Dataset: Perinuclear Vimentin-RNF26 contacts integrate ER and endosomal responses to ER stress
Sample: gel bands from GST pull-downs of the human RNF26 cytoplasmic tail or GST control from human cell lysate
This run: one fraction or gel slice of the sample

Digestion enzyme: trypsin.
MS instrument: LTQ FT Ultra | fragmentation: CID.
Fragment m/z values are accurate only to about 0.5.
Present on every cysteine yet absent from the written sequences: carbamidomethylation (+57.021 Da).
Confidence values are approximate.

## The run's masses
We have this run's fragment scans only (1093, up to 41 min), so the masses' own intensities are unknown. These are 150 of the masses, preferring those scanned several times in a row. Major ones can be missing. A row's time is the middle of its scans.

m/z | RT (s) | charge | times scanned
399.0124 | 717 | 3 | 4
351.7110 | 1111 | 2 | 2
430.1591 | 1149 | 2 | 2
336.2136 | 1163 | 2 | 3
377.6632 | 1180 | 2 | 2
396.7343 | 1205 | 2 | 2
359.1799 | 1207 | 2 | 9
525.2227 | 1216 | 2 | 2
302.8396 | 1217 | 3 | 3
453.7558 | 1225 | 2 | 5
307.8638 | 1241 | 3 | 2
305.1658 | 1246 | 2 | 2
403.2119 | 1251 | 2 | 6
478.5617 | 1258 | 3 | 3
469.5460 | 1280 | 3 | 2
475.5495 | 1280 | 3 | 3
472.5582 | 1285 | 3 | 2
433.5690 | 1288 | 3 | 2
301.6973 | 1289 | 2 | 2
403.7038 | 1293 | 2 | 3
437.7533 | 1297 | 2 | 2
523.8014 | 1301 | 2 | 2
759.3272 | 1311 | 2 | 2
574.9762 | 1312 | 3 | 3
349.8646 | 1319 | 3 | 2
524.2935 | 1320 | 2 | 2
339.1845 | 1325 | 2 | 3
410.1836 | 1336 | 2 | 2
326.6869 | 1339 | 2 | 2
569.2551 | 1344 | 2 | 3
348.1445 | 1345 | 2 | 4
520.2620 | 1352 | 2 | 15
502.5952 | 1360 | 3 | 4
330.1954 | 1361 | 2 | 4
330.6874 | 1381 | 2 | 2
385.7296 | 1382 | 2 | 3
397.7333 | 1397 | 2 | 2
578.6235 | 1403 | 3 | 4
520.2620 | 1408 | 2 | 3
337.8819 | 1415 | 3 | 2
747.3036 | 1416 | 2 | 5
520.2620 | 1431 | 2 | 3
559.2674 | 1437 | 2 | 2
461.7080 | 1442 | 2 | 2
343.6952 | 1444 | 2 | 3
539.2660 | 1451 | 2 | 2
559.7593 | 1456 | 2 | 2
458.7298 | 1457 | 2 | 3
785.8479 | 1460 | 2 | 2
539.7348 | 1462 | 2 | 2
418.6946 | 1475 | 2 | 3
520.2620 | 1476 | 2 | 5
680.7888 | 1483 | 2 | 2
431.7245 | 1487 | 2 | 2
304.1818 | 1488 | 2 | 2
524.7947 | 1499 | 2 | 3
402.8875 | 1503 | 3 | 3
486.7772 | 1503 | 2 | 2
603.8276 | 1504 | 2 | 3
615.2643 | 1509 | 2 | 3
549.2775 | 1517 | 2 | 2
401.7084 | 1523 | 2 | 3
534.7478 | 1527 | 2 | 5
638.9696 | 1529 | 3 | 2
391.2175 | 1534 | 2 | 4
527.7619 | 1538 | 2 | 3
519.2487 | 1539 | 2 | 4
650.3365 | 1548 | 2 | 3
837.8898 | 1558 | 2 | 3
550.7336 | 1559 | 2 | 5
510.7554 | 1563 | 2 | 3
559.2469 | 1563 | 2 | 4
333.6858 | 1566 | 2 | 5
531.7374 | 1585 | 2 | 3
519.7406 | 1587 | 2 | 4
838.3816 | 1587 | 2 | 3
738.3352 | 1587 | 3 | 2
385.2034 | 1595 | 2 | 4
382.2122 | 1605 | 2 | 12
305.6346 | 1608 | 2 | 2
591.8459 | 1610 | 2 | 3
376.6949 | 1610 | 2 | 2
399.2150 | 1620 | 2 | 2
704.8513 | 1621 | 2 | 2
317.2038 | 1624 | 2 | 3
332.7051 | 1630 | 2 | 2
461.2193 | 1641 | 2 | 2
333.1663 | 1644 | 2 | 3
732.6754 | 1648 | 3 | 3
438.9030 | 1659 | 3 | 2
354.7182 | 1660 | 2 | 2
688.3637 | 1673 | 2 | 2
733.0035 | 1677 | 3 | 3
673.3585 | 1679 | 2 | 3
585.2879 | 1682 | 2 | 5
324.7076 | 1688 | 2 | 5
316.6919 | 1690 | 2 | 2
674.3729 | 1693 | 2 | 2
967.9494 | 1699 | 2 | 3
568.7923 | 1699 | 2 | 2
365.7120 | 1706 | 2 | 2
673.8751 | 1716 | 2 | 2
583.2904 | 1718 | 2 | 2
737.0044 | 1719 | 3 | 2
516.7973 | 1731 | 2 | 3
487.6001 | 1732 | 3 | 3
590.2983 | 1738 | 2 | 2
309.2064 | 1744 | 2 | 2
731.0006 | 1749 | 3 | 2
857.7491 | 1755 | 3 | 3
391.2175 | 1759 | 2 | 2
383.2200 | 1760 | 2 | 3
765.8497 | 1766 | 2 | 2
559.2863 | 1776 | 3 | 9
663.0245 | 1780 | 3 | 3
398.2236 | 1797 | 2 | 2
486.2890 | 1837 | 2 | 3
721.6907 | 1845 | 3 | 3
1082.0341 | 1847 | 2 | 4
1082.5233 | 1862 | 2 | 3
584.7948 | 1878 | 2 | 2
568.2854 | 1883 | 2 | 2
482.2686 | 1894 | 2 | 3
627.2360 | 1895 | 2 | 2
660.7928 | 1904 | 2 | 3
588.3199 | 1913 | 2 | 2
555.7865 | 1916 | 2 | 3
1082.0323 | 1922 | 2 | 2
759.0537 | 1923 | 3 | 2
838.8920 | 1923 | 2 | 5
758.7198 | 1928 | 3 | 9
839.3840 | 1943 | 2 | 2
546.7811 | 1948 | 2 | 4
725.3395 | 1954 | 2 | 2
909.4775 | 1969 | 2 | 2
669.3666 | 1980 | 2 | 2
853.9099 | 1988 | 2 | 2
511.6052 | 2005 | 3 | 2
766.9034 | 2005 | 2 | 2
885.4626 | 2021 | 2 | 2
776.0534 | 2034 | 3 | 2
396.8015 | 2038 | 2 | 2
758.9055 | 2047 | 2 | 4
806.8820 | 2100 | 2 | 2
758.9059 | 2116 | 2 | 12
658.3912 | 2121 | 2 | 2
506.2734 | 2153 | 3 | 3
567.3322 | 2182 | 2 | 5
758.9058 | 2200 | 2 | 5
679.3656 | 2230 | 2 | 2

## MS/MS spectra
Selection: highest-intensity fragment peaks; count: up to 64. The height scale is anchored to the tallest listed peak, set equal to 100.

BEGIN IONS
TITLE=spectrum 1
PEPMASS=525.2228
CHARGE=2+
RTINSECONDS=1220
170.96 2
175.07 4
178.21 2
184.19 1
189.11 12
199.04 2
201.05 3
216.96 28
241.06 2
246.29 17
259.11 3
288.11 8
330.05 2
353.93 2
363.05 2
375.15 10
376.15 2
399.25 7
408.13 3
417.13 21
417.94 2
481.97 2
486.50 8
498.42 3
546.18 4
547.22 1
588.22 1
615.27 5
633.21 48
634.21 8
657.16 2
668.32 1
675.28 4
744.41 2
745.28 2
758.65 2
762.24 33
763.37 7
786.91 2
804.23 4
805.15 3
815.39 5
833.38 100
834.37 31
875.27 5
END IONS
Putative peptide: SEAEEEEAR
Assignment confidence: 0.99
Source protein: E3 ubiquitin-protein ligase RNF26 (RNF26, Q9BY78)
Ions assigned:
mz,ion
175.07,y1
246.29,y2
375.15,y3
633.21,y5
762.24,y6
833.38,y7
216.96,b2
288.11,b3
417.13,b4
546.18,b5
675.28,b6
804.23,b7
875.27,b8
615.27,y5-H2O
744.41,y6-H2O
815.39,y7-H2O
199.04,b2-H2O
399.25,b4-H2O
657.16,b6-H2O
189.11,a2
376.15,y3 M+1
417.94,b4 M+1
547.22,b5 M+1
634.21,y5 M+1
763.37,y6 M+1
834.37,y7 M+1

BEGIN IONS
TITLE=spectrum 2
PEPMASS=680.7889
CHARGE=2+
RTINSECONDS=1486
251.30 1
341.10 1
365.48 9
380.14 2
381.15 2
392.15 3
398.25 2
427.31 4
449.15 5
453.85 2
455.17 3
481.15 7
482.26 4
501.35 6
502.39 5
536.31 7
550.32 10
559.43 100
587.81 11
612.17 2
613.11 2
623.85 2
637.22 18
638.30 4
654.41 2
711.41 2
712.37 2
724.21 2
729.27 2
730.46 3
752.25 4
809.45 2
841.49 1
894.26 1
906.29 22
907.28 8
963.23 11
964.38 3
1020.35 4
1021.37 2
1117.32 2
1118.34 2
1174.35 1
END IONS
Putative peptide: WGPGGPGDTSGGCR
Assignment confidence: 0.99
Source protein: RanBP-type and C3HC4-type zinc finger-containing protein 1 (RBCK1, Q9BYM8)
Ions assigned:
mz,ion
392.15,y3
449.15,y4
536.31,y5
637.22,y6
752.25,y7
906.29,y9
453.85,y9 2+
963.23,y10
1020.35,y11
1117.32,y12
559.43,y12 2+
587.81,y13 2+
341.10,b3
455.17,b5
550.32,y12-H2O 2+
380.14,b4-H2O
381.15,b4-NH3
427.31,a5
638.30,y6 M+1
907.28,y9 M+1
964.38,y10 M+1
1021.37,y11 M+1
1118.34,y12 M+1

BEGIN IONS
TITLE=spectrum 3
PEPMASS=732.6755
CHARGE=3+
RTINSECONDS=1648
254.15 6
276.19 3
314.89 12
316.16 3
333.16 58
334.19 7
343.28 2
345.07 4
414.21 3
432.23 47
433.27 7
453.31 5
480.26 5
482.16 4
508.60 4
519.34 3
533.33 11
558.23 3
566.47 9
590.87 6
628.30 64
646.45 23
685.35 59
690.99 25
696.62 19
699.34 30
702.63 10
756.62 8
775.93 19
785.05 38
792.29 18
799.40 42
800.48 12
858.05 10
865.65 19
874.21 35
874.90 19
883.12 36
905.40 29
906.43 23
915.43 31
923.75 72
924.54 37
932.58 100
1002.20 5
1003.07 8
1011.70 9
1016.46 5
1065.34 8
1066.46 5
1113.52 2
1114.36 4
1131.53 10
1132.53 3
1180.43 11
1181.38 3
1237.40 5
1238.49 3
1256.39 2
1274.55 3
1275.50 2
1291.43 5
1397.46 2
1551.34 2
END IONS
Putative peptide: NMVHPNVICDGCNGPVVGTR
Assignment confidence: 0.99
Source protein: Sequestosome-1 (SQSTM1, Q13501)
Ions assigned:
mz,ion
276.19,y2
333.16,y3
432.23,y4
628.30,y6
314.89,y6 2+
685.35,y7
343.28,y7 2+
799.40,y8
480.26,y9 2+
1016.46,y10
508.60,y10 2+
1131.53,y11
566.47,y11 2+
1291.43,y12
646.45,y12 2+
702.63,y13 2+
858.05,y16 2+
345.07,b3
482.16,b4
792.29,b7
905.40,b8
453.31,b8 2+
1065.34,b9
533.33,b9 2+
1180.43,b10
590.87,b10 2+
1237.40,b11
1397.46,b12
699.34,b12 2+
785.05,b14 2+
883.12,b16 2+
932.58,b17 2+
1011.70,b19 2+
316.16,y3-NH3
414.21,y4-H2O
1113.52,y11-H2O
1274.55,y12-NH3
775.93,b14-H2O 2+
433.27,y4 M+1
800.48,y8 M+1
1066.46,b9 M+1
1132.53,y11 M+1
1181.38,b10 M+1
1238.49,b11 M+1
1275.50,y12-NH3 M+1

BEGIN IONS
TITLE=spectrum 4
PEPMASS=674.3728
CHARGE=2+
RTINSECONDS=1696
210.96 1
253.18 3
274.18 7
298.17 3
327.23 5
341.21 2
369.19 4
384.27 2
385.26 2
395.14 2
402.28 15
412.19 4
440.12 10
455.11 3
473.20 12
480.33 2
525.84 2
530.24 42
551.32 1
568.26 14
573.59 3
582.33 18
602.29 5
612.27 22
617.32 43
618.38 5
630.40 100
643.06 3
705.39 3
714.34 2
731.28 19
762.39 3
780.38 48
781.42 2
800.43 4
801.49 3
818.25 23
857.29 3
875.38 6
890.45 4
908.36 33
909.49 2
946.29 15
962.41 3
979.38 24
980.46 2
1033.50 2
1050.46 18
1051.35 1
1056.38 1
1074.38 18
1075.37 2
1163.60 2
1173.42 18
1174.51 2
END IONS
Putative peptide: ALIAAQYSGAQVR
Assignment confidence: 0.99
Source protein: Elongation factor 1-gamma (EEF1G, P26641)
Ions assigned:
mz,ion
274.18,y2
402.28,y3
473.20,y4
530.24,y5
617.32,y6
780.38,y7
908.36,y8
979.38,y9
1050.46,y10
582.33,y11 2+
298.17,b3
369.19,b4
440.12,b5
568.26,b6
731.28,b7
818.25,b8
875.38,b9
946.29,b10
1074.38,b11
1173.42,b12
385.26,y3-NH3
762.39,y7-H2O
890.45,y8-H2O
962.41,y9-NH3
1033.50,y10-NH3
714.34,b7-NH3
800.43,b8-H2O
857.29,b9-H2O
412.19,a5
618.38,y6 M+1
781.42,y7 M+1
801.49,b8-H2O M+1
909.49,y8 M+1
980.46,y9 M+1
1051.35,y10 M+1
1075.37,b11 M+1
1174.51,b12 M+1

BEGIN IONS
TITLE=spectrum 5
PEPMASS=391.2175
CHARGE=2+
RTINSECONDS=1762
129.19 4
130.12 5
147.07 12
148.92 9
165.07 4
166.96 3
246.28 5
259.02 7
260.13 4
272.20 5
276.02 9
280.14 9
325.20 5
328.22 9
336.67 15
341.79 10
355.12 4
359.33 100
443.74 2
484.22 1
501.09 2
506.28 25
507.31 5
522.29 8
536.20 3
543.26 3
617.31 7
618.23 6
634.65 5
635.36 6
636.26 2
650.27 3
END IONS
Putative peptide: GAFVLM(ox)K
Assignment confidence: 0.90
Source protein: Stress-70 protein, mitochondrial (HSPA9, P38646)
Ions assigned:
mz,ion
147.07,y1
506.28,y4
276.02,b3
130.12,y1-NH3
617.31,b6-H2O
507.31,y4 M+1

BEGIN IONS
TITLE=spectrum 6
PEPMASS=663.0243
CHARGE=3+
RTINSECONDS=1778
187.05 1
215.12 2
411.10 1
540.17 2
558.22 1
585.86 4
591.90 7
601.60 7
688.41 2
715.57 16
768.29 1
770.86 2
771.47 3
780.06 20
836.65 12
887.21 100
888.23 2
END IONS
Putative peptide: TITLEVEPSDTIENVKAK
Assignment confidence: 0.90
Source protein: Ubiquitin-ribosomal protein eL40 fusion protein (UBA52, P62987) (or a close relative)
Ions assigned:
mz,ion
688.41,y6
601.60,y11 2+
715.57,y13 2+
780.06,y14 2+
836.65,y15 2+
887.21,y16 2+
591.90,y16 3+
215.12,b2

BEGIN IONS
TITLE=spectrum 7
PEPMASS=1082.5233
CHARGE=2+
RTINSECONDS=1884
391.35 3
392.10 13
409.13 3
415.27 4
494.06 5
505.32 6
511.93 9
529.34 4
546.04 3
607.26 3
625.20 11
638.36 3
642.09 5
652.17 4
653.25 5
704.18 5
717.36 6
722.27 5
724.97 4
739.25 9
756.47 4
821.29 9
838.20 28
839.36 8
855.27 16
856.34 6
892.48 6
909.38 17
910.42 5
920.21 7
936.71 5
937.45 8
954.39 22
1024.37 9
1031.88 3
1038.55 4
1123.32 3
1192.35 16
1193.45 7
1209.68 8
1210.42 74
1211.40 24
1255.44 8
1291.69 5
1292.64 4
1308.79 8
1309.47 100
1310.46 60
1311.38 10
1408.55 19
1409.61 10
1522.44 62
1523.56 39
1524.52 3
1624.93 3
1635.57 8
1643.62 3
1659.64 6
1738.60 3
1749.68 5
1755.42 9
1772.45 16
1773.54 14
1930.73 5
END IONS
Putative peptide: LGEDNINVVEGN(deam)EQFISASK
Assignment confidence: 0.85
Other possibilities: LGEDNINVVEGNEQ(deam)FISASK (0.10)
Source protein: Serine protease 1 (PRSS1, P00760, Bos taurus), a common contaminant
Ions assigned (best match):
mz,ion
392.10,y4
505.32,y5
652.17,y6
909.38,y8
1024.37,y9
1210.42,y11
1309.47,y12
1408.55,y13
1522.44,y14
1635.57,y15
1749.68,y16
642.09,b6
855.27,b8
954.39,b9
1255.44,b12
1659.64,b15
1930.73,b18
1192.35,y11-H2O
511.93,b5-NH3
625.20,b6-NH3
739.25,b7-NH3
838.20,b8-NH3
937.45,b9-NH3
1123.32,b11-NH3
839.36,b8-NH3 M+1
856.34,b8 M+1
910.42,y8 M+1
1211.40,y11 M+1
1310.46,y12 M+1
1409.61,y13 M+1
1523.56,y14 M+1

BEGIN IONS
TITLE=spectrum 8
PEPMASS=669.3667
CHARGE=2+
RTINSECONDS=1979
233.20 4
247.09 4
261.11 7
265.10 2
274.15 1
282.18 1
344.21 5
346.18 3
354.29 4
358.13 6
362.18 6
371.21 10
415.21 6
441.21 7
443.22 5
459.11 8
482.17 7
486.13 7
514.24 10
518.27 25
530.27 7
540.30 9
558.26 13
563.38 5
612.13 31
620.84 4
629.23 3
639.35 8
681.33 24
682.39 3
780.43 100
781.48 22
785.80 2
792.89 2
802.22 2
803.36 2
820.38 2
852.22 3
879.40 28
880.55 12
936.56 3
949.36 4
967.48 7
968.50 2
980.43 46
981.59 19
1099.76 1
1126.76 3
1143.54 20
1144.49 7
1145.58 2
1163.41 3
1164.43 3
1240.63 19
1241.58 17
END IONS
Putative peptide: PPYTVVYFPVR
Assignment confidence: 0.99
Source protein: Glutathione S-transferase P (GSTP1, P09211)
Ions assigned:
mz,ion
274.15,y2
371.21,y3
518.27,y4
681.33,y5
780.43,y6
879.40,y7
980.43,y8
1143.54,y9
1240.63,y10
620.84,y10 2+
358.13,b3
459.11,b4
558.26,b5
820.38,b7
967.48,b8
354.29,y3-NH3
612.13,y10-H2O 2+
441.21,b4-H2O
540.30,b5-H2O
639.35,b6-H2O
949.36,b8-H2O
530.27,a5
629.23,a6
682.39,y5 M+1
781.48,y6 M+1
880.55,y7 M+1
968.50,b8 M+1
981.59,y8 M+1
1144.49,y9 M+1
1241.58,y10 M+1

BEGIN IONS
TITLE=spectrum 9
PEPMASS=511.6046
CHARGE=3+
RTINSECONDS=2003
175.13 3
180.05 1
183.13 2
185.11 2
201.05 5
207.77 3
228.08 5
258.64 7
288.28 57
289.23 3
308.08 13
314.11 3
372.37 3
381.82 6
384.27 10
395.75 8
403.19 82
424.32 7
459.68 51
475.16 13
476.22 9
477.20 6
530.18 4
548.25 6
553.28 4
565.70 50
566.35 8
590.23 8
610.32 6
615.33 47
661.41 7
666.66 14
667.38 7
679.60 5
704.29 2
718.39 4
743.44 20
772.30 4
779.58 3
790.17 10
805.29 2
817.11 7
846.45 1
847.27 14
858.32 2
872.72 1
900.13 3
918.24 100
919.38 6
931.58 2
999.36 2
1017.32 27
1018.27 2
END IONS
Putative peptide: AEISM(ox)LEGAVLDIR
Assignment confidence: 0.99
Source protein: Glutathione S-transferase class-mu 26 kDa isozyme (P08515, Schistosoma japonicum)
Ions assigned:
mz,ion
175.13,y1
288.28,y2
403.19,y3
258.64,y4 2+
615.33,y5
308.08,y5 2+
743.44,y7
372.37,y7 2+
610.32,y11 2+
666.66,y12 2+
201.05,b2
314.11,b3
548.25,b5
661.41,b6
790.17,b7
395.75,b7 2+
847.27,b8
424.32,b8 2+
918.24,b9
459.68,b9 2+
1017.32,b10
565.70,b11 2+
183.13,b2-H2O
530.18,b5-H2O
772.30,b7-H2O
919.38,b9 M+1
1018.27,b10 M+1

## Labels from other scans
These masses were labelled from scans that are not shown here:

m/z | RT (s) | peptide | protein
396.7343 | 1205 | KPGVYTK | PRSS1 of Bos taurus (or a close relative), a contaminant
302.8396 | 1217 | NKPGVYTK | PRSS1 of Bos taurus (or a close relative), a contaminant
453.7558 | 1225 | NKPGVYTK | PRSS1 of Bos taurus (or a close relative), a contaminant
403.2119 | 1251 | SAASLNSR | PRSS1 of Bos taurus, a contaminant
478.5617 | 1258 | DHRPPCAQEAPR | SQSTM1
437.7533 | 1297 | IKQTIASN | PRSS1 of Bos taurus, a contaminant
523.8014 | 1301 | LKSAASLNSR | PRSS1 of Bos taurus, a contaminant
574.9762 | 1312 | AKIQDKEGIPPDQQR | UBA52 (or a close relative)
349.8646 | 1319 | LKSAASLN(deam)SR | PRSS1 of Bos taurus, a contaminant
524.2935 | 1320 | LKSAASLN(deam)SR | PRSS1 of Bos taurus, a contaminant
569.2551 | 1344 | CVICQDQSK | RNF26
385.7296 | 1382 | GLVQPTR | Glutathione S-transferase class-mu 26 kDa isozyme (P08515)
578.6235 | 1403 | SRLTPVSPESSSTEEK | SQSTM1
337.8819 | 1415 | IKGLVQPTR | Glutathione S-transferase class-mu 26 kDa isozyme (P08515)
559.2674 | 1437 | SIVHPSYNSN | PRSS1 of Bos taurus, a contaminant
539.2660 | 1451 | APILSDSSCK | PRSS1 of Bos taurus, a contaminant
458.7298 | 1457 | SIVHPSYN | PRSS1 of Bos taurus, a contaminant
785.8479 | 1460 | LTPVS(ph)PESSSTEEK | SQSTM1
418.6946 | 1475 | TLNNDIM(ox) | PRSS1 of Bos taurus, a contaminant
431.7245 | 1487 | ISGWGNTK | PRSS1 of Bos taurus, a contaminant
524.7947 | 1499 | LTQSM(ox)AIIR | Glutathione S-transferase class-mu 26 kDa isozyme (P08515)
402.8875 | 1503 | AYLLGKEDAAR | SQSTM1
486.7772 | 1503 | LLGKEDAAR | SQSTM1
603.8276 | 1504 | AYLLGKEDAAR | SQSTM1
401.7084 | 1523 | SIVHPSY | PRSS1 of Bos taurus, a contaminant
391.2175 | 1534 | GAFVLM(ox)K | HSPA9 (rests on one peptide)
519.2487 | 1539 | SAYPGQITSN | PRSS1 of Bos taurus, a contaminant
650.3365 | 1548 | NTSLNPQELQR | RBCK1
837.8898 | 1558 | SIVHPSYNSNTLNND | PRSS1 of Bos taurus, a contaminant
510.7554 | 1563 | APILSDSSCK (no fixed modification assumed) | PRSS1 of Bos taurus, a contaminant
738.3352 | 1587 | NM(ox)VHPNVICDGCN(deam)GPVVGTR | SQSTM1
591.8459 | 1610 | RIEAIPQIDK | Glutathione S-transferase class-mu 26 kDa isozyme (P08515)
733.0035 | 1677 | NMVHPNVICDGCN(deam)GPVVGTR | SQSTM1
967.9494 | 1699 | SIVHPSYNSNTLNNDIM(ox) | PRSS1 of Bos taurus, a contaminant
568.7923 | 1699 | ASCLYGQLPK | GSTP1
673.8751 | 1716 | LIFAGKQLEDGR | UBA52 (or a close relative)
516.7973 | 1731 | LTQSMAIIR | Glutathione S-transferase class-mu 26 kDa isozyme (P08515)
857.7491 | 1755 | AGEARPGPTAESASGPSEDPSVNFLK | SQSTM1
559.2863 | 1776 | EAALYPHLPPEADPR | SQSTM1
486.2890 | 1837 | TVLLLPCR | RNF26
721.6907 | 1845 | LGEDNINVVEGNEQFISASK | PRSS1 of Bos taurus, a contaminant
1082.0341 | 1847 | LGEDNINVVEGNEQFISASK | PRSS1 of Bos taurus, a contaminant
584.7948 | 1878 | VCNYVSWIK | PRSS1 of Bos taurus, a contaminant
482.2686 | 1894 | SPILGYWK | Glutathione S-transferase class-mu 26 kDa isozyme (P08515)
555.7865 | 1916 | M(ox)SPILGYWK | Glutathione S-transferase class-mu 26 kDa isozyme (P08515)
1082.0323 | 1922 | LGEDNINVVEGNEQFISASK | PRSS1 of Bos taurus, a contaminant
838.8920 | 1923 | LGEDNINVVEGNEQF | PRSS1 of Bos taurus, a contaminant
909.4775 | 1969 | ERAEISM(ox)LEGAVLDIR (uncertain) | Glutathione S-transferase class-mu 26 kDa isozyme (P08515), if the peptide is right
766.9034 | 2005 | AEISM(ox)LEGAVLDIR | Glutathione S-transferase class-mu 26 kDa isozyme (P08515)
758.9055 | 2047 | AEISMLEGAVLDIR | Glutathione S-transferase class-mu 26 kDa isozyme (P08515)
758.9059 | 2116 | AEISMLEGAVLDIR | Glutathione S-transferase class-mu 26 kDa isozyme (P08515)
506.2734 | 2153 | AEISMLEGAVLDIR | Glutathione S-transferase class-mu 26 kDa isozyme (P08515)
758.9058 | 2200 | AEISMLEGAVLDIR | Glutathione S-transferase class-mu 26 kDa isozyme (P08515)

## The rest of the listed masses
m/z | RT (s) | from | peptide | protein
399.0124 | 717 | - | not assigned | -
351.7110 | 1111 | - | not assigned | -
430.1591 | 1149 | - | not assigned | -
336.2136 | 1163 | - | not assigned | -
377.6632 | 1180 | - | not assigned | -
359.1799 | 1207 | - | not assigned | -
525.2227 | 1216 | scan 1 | SEAEEEEAR | RNF26
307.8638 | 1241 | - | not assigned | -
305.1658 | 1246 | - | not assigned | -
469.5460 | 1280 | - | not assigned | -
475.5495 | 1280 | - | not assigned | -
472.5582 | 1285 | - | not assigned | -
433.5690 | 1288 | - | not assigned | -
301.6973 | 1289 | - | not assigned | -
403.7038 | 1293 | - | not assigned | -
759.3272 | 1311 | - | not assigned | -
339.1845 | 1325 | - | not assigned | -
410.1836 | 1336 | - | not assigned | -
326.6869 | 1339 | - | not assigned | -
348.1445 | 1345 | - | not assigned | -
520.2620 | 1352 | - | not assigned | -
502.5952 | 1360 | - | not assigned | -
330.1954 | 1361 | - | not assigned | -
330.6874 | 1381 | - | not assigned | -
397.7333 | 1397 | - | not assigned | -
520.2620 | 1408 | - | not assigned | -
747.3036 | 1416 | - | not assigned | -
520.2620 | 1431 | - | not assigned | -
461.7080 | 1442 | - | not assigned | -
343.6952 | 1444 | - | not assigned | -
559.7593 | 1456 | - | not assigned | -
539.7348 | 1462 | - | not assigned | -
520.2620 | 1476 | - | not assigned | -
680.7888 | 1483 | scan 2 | WGPGGPGDTSGGCR | RBCK1
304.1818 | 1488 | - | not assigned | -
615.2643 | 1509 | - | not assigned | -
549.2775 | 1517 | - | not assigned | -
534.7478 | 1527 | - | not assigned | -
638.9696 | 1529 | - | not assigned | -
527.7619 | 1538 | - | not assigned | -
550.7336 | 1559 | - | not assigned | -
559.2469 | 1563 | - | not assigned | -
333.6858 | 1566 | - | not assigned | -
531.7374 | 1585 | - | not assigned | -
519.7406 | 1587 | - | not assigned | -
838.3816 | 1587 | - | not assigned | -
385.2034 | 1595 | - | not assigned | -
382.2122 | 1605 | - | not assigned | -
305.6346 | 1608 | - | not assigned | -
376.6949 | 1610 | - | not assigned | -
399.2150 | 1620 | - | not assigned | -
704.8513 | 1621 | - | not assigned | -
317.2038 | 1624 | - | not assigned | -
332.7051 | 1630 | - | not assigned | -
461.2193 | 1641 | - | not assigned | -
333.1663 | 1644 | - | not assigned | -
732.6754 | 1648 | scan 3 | NMVHPNVICDGCNGPVVGTR | SQSTM1
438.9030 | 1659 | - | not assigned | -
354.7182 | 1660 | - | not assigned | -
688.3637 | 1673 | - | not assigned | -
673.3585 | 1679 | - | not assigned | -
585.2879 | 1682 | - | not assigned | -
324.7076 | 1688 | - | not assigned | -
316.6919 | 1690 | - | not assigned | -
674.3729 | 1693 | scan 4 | ALIAAQYSGAQVR | EEF1G
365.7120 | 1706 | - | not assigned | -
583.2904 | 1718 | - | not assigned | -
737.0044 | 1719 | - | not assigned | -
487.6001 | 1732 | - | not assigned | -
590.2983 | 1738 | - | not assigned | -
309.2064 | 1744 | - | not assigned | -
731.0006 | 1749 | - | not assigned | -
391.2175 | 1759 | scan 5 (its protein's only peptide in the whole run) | GAFVLM(ox)K | HSPA9 (rests on one peptide)
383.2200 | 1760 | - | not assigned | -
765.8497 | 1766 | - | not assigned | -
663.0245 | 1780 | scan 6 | TITLEVEPSDTIENVKAK | UBA52 (or a close relative)
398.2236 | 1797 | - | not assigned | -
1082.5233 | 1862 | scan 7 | LGEDNINVVEGN(deam)EQFISASK (site uncertain) | PRSS1 of Bos taurus, a contaminant
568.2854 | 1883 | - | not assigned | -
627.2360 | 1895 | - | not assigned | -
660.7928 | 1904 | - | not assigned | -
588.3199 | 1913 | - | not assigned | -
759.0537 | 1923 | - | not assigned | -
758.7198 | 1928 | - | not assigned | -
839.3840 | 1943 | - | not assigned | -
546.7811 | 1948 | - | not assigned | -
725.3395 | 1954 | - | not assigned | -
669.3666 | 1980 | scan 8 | PPYTVVYFPVR | GSTP1
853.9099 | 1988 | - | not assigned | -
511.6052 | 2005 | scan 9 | AEISM(ox)LEGAVLDIR | Glutathione S-transferase class-mu 26 kDa isozyme (P08515)
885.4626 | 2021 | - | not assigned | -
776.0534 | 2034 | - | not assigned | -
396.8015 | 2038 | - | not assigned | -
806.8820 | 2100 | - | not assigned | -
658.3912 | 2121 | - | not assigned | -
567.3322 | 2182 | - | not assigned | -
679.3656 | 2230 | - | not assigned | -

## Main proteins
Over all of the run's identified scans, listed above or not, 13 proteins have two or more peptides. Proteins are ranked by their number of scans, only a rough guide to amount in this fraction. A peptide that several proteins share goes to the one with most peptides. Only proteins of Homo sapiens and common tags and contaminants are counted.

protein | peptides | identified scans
Serine protease 1 (PRSS1, P00760, Bos taurus), a common contaminant | 40 | 128
Ubiquitin-ribosomal protein eL40 fusion protein (UBA52, P62987) (or a close relative) | 12 | 87
Glutathione S-transferase class-mu 26 kDa isozyme (P08515, Schistosoma japonicum) | 24 | 78
Sequestosome-1 (SQSTM1, Q13501) | 25 | 66
E3 ubiquitin-protein ligase RNF26 (RNF26, Q9BY78) | 14 | 31
RanBP-type and C3HC4-type zinc finger-containing protein 1 (RBCK1, Q9BYM8) | 20 | 26
Keratin, type I cytoskeletal 10 (KRT10, P13645), a common contaminant | 8 | 8
Keratin, type II cytoskeletal 1 (KRT1, P04264), a common contaminant | 8 | 8
Elongation factor 1-gamma (EEF1G, P26641) | 7 | 8
Carbonyl reductase [NADPH] 1 (CBR1, P16152) | 6 | 7
Glutathione S-transferase P (GSTP1, P09211) | 5 | 7
Sharpin (SHARPIN, Q9H0F6) | 3 | 3
Keratin, type I cytoskeletal 9 (KRT9, P35527), a common contaminant | 2 | 2